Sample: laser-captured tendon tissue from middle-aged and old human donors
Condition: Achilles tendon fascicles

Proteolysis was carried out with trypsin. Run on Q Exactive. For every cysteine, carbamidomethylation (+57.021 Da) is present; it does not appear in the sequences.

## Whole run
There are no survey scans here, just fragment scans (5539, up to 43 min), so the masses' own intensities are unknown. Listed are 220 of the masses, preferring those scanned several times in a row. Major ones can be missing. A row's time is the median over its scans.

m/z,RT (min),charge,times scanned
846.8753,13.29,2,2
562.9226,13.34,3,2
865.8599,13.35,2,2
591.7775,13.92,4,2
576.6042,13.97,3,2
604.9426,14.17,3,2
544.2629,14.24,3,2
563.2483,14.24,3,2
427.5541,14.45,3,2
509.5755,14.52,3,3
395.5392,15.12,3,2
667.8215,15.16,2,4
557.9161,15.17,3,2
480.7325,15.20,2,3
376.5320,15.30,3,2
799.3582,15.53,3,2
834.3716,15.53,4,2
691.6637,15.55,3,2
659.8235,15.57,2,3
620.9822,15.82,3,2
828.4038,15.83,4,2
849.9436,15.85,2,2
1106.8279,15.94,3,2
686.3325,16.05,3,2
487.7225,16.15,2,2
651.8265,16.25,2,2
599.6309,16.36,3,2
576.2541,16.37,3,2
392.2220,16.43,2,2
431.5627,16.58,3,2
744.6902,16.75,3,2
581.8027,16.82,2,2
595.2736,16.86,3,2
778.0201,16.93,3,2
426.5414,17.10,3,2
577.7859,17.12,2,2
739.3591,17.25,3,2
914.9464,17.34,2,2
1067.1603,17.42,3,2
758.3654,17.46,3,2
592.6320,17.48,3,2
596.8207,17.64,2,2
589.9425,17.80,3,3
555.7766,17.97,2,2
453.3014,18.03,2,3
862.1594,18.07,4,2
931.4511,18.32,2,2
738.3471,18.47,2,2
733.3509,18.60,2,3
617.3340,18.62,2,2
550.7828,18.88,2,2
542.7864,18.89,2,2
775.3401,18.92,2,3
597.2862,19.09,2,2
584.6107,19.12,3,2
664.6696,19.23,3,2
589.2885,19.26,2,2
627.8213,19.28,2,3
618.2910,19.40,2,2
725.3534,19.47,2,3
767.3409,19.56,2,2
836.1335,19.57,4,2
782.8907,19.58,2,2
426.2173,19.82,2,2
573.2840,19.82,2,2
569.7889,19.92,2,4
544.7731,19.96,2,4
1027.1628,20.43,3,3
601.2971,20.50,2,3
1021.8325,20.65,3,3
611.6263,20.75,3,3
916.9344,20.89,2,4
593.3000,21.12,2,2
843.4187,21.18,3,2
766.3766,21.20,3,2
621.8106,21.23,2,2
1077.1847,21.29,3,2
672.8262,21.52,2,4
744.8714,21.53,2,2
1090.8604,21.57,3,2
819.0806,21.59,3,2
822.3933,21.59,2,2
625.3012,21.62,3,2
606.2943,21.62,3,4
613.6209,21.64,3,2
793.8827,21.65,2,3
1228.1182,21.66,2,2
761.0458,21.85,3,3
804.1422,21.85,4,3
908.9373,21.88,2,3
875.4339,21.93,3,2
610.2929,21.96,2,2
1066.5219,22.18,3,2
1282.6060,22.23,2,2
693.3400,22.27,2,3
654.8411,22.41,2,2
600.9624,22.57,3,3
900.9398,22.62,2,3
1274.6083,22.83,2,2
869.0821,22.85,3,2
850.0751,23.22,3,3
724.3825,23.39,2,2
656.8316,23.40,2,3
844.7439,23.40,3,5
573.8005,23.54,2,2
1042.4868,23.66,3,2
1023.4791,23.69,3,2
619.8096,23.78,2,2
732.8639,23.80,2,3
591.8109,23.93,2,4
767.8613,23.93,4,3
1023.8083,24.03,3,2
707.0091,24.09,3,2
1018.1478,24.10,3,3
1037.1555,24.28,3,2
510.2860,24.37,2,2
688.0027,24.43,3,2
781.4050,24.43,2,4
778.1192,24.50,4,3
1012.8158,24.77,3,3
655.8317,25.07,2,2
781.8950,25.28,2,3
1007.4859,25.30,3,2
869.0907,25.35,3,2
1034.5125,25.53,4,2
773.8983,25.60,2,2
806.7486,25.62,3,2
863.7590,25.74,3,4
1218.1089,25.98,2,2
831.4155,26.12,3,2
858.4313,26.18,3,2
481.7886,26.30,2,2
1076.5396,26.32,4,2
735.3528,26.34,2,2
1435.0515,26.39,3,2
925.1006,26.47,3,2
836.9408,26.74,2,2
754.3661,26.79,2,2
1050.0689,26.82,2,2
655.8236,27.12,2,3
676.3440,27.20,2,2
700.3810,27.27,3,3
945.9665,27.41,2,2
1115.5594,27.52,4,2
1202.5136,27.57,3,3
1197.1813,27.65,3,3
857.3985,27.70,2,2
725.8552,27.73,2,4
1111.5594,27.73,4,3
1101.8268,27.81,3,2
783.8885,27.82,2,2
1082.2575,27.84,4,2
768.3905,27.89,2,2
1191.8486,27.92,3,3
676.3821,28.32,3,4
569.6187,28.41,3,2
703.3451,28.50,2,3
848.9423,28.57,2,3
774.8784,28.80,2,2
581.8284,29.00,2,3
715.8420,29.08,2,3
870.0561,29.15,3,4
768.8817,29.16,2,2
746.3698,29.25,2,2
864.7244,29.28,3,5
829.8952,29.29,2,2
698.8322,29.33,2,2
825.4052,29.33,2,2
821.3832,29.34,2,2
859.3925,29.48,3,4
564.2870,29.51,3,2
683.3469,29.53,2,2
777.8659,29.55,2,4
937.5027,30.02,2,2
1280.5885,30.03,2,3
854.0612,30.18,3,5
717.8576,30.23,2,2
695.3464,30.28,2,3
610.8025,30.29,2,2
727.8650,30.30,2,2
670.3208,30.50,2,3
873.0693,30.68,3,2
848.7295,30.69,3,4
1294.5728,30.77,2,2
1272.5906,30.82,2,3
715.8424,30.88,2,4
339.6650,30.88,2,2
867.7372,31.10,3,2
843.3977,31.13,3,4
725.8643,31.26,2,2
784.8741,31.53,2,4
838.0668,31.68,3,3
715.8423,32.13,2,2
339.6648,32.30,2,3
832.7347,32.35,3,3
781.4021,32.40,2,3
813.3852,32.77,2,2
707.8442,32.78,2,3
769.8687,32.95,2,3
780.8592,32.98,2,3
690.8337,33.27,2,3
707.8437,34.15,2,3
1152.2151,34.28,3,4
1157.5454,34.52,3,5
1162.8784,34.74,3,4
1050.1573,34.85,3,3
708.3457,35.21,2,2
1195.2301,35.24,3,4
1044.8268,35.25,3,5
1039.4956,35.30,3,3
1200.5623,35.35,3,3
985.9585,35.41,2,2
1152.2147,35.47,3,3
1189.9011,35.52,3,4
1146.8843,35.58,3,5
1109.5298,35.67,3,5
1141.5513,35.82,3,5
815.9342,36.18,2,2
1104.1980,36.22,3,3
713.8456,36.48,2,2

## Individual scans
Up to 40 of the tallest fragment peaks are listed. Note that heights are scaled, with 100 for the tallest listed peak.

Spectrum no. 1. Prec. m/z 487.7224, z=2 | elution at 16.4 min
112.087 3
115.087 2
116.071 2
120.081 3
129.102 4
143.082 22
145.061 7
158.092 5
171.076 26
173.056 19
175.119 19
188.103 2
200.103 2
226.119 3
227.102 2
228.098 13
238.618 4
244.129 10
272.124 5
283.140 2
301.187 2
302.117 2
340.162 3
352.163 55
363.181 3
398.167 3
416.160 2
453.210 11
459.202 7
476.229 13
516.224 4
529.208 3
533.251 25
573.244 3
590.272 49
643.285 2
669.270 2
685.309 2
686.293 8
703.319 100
Assigned peaks: y1 = 175.119, y3 = 363.181, y4 = 476.229, y5 = 533.251, y6 = 590.272, y7 = 703.319, y7^2 = 352.163, b2 = 173.056, b3 = 272.124, y1-NH3 = 158.092, y4-NH3 = 459.202, y5-NH3 = 516.224, y6-NH3 = 573.244, y7-NH3 = 686.293, a2 = 145.061, a3 = 244.129, int P(+15.99)G-CO = 143.082, int P(+15.99)G = 171.076, int P(+15.99)GG = 228.098, int P(+15.99)GM = 302.117, int P(+15.99)GGP(+15.99)G = 398.167, int P(+15.99)GGP(+15.99)GM = 529.208, imm. R-NH3 = 112.087
Proposed peptide: DGVP(+15.99)GGP(+15.99)GMR (prob. 90%)
Source protein: Collagen alpha-1(III) chain (COL3A1, P02461)

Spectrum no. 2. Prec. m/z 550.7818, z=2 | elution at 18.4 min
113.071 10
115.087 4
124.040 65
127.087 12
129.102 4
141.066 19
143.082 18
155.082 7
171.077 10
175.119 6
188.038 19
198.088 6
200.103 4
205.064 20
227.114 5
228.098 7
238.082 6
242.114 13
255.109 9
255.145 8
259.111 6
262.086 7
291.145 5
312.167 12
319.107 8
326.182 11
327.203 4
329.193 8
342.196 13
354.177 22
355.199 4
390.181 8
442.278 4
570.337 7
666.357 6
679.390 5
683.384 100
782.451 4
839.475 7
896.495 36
Assigned peaks: y1 = 175.119, y3 = 329.193, y4 = 442.278, y6 = 570.337, y7 = 683.384, y7^2 = 342.196, y8 = 782.451, y9 = 839.475, y10 = 896.495, b2 = 205.064, b3 = 262.086, b4 = 319.107, y2-NH3 = 255.145, y3-NH3 = 312.167, y7-NH3 = 666.357, b2-CH4SO = 141.066, b3-CH4SO = 198.088, b4-CH4SO = 255.109, b5-CH4SO = 354.177, int GP-CO = 127.087, int P(+15.99)G-CO = 143.082, int GP = 155.082, int P(+15.99)G = 171.077, int P(+15.99)GA = 242.114, int P(+15.99)GAL = 355.199
Proposed peptide: GM(+15.99)GGVP(+15.99)GALGPR (prob. 90%)
Source protein: Collagen alpha-1(VIII) chain (COL8A1, P27658)

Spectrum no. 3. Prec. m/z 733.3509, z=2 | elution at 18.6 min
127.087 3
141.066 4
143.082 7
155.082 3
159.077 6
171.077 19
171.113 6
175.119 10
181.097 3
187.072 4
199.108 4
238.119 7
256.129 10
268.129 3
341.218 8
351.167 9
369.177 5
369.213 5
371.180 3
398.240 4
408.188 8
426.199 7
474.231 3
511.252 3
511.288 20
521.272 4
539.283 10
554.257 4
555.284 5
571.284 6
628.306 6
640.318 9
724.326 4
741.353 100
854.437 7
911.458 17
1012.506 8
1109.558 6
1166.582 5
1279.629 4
Assigned peaks: y1 = 175.119, y4 = 474.231, y5 = 571.284, y6 = 628.306, y7 = 741.353, y7^2 = 371.180, y8 = 854.437, y9 = 911.458, y10 = 1012.506, y11 = 1109.558, y11^2 = 555.284, y12 = 1166.582, y13 = 1279.629, y13^2 = 640.318, b2 = 187.072, y5-NH3 = 554.257, y7-NH3 = 724.326, a2 = 159.077, int GP-CO = 127.087, int P(+15.99)G-CO = 143.082, int GP = 155.082, int P(+15.99)G = 171.077, int GL = 171.113, int PT-H2O = 181.097, int PT = 199.108, int GPT-H2O = 238.119, int GPT = 256.129, int P(+15.99)GP = 268.129, int P(+15.99)GPT = 369.177, int PTGL = 369.213, int P(+15.99)GPTG = 426.199, int P(+15.99)GPTGL = 539.283
Proposed peptide: GEP(+15.99)GPTGLP(+15.99)GPP(+15.99)GER (prob. 35%) or GEP(+15.99)GPTGIP(+15.99)GPP(+15.99)GER (prob. 35%)
These differ only by I and L, which have the same mass.
Source protein: Collagen alpha-1(I) chain (COL1A1, P02452), if the peptide is right

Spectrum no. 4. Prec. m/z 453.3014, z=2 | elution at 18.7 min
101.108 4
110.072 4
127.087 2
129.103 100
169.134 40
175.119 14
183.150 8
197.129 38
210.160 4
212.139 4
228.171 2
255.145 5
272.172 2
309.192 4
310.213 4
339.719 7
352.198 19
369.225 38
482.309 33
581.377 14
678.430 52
Assigned peaks: y1 = 175.119, y2 = 272.172, y3 = 369.225, y4 = 482.309, y5 = 581.377, y6 = 678.430, y6^2 = 339.719, b2 = 228.171, y2-NH3 = 255.145, y3-NH3 = 352.198, b2-H2O = 210.160, a1 = 101.108, int VP-CO = 169.134, int VP = 197.129, int PVI = 310.213
Proposed peptide: KVPVIPPR (prob. 99%)
Source protein: Prolargin (PRELP, P51888)

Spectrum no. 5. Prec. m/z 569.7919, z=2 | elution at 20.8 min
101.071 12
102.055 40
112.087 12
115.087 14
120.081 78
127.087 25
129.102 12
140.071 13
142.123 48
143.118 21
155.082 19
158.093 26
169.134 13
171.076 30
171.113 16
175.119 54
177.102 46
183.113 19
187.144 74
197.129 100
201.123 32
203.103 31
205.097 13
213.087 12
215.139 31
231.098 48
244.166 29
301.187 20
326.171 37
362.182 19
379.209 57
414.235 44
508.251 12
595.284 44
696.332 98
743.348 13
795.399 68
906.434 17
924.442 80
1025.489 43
Assigned peaks: y1 = 175.119, y3 = 379.209, y4 = 508.251, y5 = 595.284, y6 = 696.332, y7 = 795.399, y8 = 924.442, y9 = 1025.489, b2 = 215.139, y1-NH3 = 158.093, y3-NH3 = 362.182, y8-H2O = 906.434, b2-H2O = 197.129, b3-H2O = 326.171, a2 = 187.144, int GF-CO = 177.102, int VT-H2O = 183.113, int VT = 201.123, int TE-CO = 203.103, int GF = 205.097, int TE-H2O = 213.087, int TE = 231.098, imm. E = 102.055, imm. R-NH3 = 112.087, imm. F = 120.081
Proposed peptide: ITEVTSEGFR (prob. 99%)
Source protein: Collagen alpha-1(XII) chain (COL12A1, Q99715)

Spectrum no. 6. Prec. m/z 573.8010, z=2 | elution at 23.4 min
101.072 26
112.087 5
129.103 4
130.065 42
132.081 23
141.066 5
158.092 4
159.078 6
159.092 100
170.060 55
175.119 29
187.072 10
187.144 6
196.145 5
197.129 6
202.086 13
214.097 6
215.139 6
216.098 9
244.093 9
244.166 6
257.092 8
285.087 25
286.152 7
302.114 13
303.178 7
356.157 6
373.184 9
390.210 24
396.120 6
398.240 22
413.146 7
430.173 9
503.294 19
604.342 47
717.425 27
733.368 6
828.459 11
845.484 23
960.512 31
Assigned peaks: y1 = 175.119, y2 = 303.178, y3 = 390.210, y4 = 503.294, y5 = 604.342, y6 = 717.425, y7 = 845.484, y8 = 960.512, b2 = 302.114, b3 = 430.173, y1-NH3 = 158.092, y2-NH3 = 286.152, y3-NH3 = 373.184, y7-NH3 = 828.459, b3-NH3 = 413.146, int LT-CO = 187.144, int LT-H2O = 197.129, int LT = 215.139, int SQ = 216.098, int DQ = 244.093, imm. Q = 101.072, imm. R-NH3 = 112.087, imm. W = 159.092
Proposed peptide: WDQLTLSQR (prob. 99%)
Source protein: Metalloproteinase inhibitor 3 (TIMP3, P35625)

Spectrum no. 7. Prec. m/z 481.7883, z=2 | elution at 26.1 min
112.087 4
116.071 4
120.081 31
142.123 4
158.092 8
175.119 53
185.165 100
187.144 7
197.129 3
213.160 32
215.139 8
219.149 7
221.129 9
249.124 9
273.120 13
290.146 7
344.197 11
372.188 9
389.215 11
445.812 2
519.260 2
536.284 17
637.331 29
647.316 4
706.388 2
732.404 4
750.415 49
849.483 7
Assigned peaks: y1 = 175.119, y2 = 290.146, y3 = 389.215, y4 = 536.284, y5 = 637.331, y6 = 750.415, y7 = 849.483, b2 = 213.160, y1-NH3 = 158.092, y2-NH3 = 273.120, y3-NH3 = 372.188, y4-NH3 = 519.260, y6-H2O = 732.404, a2 = 185.165, int LT-CO = 187.144, int LT-H2O = 197.129, int LT = 215.139, int TF-CO = 221.129, int TF = 249.124, imm. R-NH3 = 112.087, imm. F = 120.081
Proposed peptide: LVLTFVDR (prob. 99%)
Source protein: Cartilage intermediate layer protein 1 (CILP, O75339)

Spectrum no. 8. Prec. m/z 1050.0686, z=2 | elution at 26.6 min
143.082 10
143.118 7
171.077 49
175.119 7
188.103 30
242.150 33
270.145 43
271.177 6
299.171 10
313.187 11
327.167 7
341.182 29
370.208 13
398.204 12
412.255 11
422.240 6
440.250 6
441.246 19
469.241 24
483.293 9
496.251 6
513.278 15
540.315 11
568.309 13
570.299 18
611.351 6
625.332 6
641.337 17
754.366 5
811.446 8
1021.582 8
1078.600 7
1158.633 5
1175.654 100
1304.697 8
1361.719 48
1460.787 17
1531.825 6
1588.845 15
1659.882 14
Assigned peaks: y1 = 175.119, y5 = 513.278, y6 = 570.299, y7 = 641.337, y9 = 811.446, y11 = 1021.582, y12 = 1078.600, y13 = 1175.654, y14 = 1304.697, y15 = 1361.719, y16 = 1460.787, y17 = 1531.825, y18 = 1588.845, y19 = 1659.882, b4 = 341.182, b5 = 440.250, b7 = 568.309, y5-NH3 = 496.251, y13-NH3 = 1158.633, b5-H2O = 422.240, a2 = 143.118, a4 = 313.187, a5 = 412.255, a7 = 540.315, int P(+15.99)G-CO = 143.082, int P(+15.99)G = 171.077, int GIA = 242.150, int P(+15.99)GV = 270.145, int VAGA = 299.171, int P(+15.99)GVAG = 398.204, int P(+15.99)GVAGA = 469.241
Proposed peptide: GLP(+15.99)GVAGAVGEPGPLGIAGPP(+15.99)GAR (prob. 65%)
Source protein: Collagen alpha-2(I) chain (COL1A2, P08123), if the peptide is right

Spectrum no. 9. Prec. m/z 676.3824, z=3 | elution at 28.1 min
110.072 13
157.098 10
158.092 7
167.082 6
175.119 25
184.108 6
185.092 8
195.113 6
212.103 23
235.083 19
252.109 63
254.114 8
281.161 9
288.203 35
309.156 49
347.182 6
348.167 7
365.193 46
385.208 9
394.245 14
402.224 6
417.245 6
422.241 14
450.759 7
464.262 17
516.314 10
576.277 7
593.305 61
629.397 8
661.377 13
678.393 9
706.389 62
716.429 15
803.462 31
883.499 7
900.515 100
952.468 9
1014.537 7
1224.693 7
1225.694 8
Assigned peaks: y1 = 175.119, y2 = 288.203, y3 = 417.245, y4 = 516.314, y5 = 629.397, y6 = 716.429, y7 = 803.462, y8 = 900.515, y12^2 = 661.377, b2 = 252.109, b3 = 365.193, b4 = 464.262, b5 = 593.305, b6 = 706.389, b7^2 = 402.224, b9 = 1014.537, y1-NH3 = 158.092, b2-NH3 = 235.083, b3-H2O = 347.182, b3-NH3 = 348.167, b5-NH3 = 576.277, a6 = 678.393, int PS-CO = 157.098, int PS-H2O = 167.082, int PN-CO = 184.108, int PS = 185.092, int PP = 195.113, int PN = 212.103, int PPN = 309.156, int LPSS = 385.208, int IPPN = 422.241, imm. H = 110.072
Proposed peptide: NHLVEIPPNLPSSLVELR (prob. 99%)
Source protein: Biglycan (BGN, P21810)

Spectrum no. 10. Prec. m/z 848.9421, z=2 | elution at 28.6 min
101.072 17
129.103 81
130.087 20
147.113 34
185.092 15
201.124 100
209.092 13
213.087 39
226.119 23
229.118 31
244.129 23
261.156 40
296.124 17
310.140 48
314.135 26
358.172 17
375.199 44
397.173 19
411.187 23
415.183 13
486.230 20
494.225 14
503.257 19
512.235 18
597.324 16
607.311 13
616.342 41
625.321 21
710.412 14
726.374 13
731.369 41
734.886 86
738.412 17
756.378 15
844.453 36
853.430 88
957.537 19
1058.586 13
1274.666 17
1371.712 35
Assigned peaks: y1 = 147.113, y2 = 261.156, y3 = 375.199, y4 = 503.257, y5 = 616.342, y6 = 731.369, y7 = 844.453, y8 = 957.537, y9 = 1058.586, y11 = 1274.666, y12 = 1371.712, y13^2 = 734.886, b2 = 229.118, b8 = 853.430, y1-H2O = 129.103, y1-NH3 = 130.087, y2-NH3 = 244.129, y3-NH3 = 358.172, y4-NH3 = 486.230, y13-NH3^2 = 726.374, a2 = 201.124, int PD-CO = 185.092, int PD = 213.087, int PDT-H2O = 296.124, int PPD = 310.140, int PDT = 314.135, int PPDT = 411.187, int PDTT = 415.183, int PPDTT = 512.235, int PPDTTL = 625.321, imm. Q = 101.072
Proposed peptide: DLPPDTTLLDLQNNK (prob. 99%)
Source protein: Decorin (DCN, P07585)

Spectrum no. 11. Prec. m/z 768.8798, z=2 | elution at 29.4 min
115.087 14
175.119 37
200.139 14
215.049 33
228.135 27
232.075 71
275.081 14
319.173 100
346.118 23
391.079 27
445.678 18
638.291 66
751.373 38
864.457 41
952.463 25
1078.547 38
Assigned peaks: y1 = 175.119, y3 = 319.173, y6 = 638.291, y7 = 751.373, y8 = 864.457, y10 = 1078.547, b2 = 232.075, b3 = 346.118, int NL-CO = 200.139, int NL = 228.135, int CN = 275.081
Proposed peptide: ACNLDVILGFDGSR (prob. 99%)
Source protein: Collagen alpha-3(VI) chain (COL6A3, P12111)

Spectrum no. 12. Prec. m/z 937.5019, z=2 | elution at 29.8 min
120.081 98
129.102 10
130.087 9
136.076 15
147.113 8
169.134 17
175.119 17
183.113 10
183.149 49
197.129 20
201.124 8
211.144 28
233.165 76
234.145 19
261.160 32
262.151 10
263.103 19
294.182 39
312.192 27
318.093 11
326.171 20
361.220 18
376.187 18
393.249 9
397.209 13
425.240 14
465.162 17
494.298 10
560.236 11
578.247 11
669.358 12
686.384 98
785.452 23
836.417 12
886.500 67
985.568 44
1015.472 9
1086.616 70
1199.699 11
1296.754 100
Assigned peaks: y1 = 175.119, y2 = 262.151, y3 = 361.220, y6 = 686.384, y7 = 785.452, y8 = 886.500, y9 = 985.568, y10 = 1086.616, y11 = 1199.699, y12 = 1296.754, b2 = 261.160, b3 = 376.187, b5 = 578.247, y6-NH3 = 669.358, b5-H2O = 560.236, a2 = 233.165, int VP-CO = 169.134, int TV-H2O = 183.113, int PI-CO = 183.149, int VP = 197.129, int TV = 201.124, int PI = 211.144, int FD = 263.103, int PIT-H2O = 294.182, int PIT = 312.192, int DSD = 318.093, int DPI = 326.171, int VPVE = 425.240, int FDSD = 465.162, imm. F = 120.081
Proposed peptide: LFDSDPITVTVPVEVSR (prob. 99%)
Source protein: Clusterin (CLU, P10909)

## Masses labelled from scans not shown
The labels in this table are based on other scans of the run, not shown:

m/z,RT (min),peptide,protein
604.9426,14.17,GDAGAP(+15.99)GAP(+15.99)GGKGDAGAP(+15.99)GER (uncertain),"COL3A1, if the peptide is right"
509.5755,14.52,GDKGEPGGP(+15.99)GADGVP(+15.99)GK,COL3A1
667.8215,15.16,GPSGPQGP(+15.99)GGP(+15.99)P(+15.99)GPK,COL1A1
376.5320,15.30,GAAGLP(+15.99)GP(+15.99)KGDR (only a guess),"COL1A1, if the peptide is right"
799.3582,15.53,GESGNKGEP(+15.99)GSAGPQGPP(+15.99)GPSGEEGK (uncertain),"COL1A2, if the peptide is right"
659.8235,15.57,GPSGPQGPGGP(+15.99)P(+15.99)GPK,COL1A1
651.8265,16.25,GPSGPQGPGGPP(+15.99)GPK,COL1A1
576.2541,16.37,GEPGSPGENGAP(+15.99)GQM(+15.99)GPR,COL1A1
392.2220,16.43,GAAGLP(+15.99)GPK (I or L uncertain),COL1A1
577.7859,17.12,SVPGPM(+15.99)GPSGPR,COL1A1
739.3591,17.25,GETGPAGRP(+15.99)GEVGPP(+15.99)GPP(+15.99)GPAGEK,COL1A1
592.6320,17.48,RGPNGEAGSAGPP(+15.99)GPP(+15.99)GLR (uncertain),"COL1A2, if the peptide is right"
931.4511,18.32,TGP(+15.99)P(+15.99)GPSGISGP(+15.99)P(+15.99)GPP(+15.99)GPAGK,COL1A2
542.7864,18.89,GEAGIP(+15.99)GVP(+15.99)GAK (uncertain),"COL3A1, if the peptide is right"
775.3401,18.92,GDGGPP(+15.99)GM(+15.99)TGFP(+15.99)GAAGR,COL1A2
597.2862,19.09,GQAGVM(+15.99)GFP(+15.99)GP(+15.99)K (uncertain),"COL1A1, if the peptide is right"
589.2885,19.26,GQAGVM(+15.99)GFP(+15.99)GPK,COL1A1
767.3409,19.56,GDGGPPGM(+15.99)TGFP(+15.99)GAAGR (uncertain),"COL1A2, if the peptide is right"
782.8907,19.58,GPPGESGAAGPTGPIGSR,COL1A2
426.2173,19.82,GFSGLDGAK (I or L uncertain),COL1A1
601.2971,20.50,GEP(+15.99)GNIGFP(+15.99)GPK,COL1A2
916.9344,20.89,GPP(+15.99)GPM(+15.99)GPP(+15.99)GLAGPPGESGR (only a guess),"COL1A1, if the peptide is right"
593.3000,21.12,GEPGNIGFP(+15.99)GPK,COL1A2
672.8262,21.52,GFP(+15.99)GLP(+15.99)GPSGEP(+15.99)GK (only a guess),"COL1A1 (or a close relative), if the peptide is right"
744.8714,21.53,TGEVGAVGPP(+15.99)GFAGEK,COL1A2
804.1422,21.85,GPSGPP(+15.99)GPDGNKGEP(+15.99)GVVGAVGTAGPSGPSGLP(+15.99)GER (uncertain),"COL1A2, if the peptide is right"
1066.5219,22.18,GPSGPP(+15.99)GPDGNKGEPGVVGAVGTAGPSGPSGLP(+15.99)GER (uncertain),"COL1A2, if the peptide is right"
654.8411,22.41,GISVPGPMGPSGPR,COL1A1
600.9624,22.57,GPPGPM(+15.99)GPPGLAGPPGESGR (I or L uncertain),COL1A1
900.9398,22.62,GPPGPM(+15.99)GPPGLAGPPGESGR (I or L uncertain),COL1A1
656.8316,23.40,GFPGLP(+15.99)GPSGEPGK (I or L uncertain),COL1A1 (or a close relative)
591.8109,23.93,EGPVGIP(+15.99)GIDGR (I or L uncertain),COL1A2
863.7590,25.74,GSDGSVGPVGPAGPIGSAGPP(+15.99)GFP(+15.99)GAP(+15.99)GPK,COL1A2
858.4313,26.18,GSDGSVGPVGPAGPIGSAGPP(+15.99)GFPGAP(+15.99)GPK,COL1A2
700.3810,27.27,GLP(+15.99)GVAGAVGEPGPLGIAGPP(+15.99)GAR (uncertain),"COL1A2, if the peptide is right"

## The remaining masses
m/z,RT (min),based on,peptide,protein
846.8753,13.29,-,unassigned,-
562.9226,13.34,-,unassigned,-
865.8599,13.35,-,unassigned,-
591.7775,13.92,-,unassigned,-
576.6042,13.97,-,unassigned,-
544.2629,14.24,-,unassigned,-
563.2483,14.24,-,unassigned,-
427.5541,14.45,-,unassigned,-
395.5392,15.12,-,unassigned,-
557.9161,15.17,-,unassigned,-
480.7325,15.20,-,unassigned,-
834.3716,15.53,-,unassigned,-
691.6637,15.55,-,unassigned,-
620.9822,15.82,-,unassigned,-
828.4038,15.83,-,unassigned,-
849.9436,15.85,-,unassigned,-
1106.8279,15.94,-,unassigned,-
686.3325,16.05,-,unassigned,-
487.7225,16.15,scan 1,DGVP(+15.99)GGP(+15.99)GMR,COL3A1
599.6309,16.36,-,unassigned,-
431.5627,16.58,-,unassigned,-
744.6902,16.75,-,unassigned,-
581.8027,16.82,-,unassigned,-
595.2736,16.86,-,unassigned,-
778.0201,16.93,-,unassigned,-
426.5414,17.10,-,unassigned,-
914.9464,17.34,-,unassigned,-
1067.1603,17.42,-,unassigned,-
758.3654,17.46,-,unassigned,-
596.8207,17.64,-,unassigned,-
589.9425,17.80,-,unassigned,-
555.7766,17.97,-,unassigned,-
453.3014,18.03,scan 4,KVPVIPPR,PRELP
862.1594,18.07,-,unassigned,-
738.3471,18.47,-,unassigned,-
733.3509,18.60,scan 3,GEP(+15.99)GPTGLP(+15.99)GPP(+15.99)GER (only a guess),"COL1A1, if the peptide is right"
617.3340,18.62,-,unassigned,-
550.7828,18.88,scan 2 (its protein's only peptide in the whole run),GM(+15.99)GGVP(+15.99)GALGPR,COL8A1 (rests on one peptide)
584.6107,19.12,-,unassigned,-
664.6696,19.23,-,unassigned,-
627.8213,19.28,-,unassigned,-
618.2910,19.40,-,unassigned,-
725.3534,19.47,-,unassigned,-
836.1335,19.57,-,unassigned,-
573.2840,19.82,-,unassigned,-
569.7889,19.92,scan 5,ITEVTSEGFR,COL12A1
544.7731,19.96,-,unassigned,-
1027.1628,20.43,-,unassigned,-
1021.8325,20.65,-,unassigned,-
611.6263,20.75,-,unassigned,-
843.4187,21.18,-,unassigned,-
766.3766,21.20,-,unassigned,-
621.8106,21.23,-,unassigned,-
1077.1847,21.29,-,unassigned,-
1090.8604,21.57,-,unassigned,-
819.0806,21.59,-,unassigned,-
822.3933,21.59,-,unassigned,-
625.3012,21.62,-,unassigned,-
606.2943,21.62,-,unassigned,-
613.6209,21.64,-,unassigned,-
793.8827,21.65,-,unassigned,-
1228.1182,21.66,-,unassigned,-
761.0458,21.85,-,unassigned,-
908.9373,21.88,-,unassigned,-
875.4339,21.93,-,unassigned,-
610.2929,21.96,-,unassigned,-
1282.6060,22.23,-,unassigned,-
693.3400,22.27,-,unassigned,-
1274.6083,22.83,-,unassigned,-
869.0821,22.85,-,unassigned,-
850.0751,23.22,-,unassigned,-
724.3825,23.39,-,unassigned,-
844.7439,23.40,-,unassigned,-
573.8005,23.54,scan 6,WDQLTLSQR,TIMP3
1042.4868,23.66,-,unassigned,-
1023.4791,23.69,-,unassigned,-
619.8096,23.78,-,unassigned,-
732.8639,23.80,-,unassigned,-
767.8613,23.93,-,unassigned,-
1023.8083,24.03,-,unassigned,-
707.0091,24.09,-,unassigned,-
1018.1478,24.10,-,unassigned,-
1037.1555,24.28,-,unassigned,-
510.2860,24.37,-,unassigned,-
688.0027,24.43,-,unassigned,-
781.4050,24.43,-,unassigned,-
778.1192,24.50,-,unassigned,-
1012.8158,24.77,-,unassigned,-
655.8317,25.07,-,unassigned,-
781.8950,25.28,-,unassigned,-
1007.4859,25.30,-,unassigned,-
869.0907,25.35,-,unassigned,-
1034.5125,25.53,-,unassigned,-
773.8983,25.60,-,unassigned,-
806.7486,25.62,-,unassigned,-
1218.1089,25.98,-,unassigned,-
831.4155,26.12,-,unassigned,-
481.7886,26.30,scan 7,LVLTFVDR,CILP
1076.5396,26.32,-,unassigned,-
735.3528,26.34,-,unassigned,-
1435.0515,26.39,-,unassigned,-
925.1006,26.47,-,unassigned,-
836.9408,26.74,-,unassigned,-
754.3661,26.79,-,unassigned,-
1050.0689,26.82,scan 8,GLP(+15.99)GVAGAVGEPGPLGIAGPP(+15.99)GAR (uncertain),"COL1A2, if the peptide is right"
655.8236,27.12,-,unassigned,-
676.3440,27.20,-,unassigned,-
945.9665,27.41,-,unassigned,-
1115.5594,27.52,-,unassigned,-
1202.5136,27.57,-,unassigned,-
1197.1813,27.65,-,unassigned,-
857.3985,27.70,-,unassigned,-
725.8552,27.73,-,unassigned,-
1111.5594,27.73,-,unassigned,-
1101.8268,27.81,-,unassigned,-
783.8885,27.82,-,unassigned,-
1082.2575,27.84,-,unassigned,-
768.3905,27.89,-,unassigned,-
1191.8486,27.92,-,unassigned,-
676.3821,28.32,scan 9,NHLVEIPPNLPSSLVELR,BGN
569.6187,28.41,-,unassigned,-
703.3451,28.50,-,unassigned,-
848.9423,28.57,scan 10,DLPPDTTLLDLQNNK,DCN
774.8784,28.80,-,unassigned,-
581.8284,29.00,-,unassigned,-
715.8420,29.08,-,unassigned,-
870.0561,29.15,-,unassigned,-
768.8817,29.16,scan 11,ACNLDVILGFDGSR,COL6A3
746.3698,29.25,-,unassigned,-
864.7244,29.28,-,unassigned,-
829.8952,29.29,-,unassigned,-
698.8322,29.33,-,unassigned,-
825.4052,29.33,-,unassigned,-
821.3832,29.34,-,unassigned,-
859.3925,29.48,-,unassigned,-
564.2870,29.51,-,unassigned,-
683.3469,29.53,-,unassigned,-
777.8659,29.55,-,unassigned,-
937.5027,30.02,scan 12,LFDSDPITVTVPVEVSR,CLU
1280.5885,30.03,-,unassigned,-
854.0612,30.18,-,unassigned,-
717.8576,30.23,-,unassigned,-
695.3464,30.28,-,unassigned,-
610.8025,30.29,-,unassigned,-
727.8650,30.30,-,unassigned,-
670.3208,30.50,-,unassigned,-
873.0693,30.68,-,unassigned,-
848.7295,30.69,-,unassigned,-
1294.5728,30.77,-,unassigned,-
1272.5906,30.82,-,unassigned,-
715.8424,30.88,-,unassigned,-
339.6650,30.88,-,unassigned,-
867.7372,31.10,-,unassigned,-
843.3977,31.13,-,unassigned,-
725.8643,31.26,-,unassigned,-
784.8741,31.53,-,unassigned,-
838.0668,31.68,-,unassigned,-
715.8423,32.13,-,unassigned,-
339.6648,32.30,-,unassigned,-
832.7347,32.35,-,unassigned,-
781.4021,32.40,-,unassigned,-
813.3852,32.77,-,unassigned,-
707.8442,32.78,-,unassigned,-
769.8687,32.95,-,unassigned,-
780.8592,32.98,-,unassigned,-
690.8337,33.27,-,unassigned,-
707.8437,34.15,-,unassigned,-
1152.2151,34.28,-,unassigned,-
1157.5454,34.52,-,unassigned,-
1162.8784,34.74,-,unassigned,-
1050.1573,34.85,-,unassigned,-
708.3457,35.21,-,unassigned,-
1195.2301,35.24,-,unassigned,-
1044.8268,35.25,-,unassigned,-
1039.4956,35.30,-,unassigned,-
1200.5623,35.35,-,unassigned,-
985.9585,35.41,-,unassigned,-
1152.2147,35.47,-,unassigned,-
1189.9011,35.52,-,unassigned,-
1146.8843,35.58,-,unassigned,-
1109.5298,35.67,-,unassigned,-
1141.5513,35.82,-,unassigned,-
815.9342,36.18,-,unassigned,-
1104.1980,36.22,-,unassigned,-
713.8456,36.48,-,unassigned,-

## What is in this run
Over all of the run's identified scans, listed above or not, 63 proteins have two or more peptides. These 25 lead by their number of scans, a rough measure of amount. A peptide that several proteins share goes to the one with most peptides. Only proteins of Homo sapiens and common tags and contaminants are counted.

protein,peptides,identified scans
"Collagen alpha-1(I) chain (COL1A1, P02452)",64,195
"Collagen alpha-2(I) chain (COL1A2, P08123)",58,161
"Collagen alpha-1(III) chain (COL3A1, P02461)",34,70
"Albumin (ALB, P02768)",40,57
"Collagen alpha-3(VI) chain (COL6A3, P12111)",45,53
"Collagen alpha-1(XII) chain (COL12A1, Q99715)",39,40
"Cartilage intermediate layer protein 1 (CILP, O75339)",25,30
"Cartilage oligomeric matrix protein (COMP, P49747)",19,28
"Decorin (DCN, P07585)",15,25
"Prolargin (PRELP, P51888)",12,21
"Serotransferrin (TF, P02787)",18,18
"Biglycan (BGN, P21810)",12,18
"Keratin, type II cytoskeletal 1 (KRT1, P04264), a common contaminant",15,15
"Collagen alpha-2(VI) chain (COL6A2, P12110)",13,15
"Stromelysin-1 (MMP3, P08254)",12,13
Immunoglobulin gamma-1 heavy chain (P0DOX5) (or a close relative),9,12
"Fibrillin-1 (FBN1, P35555)",10,10
"Collagen alpha-1(VI) chain (COL6A1, P12109)",7,10
"Lumican (LUM, P51884)",7,10
"Keratin, type I cytoskeletal 9 (KRT9, P35527), a common contaminant",8,9
"Clusterin (CLU, P10909)",7,9
"Immunoglobulin kappa constant (IGKC, P01834) (or a close relative)",6,9
"Collagen alpha-2(V) chain (COL5A2, P05997)",7,8
"Fibromodulin (FMOD, Q06828)",7,8
"Immunoglobulin heavy constant alpha 1 (IGHA1, P01876)",6,8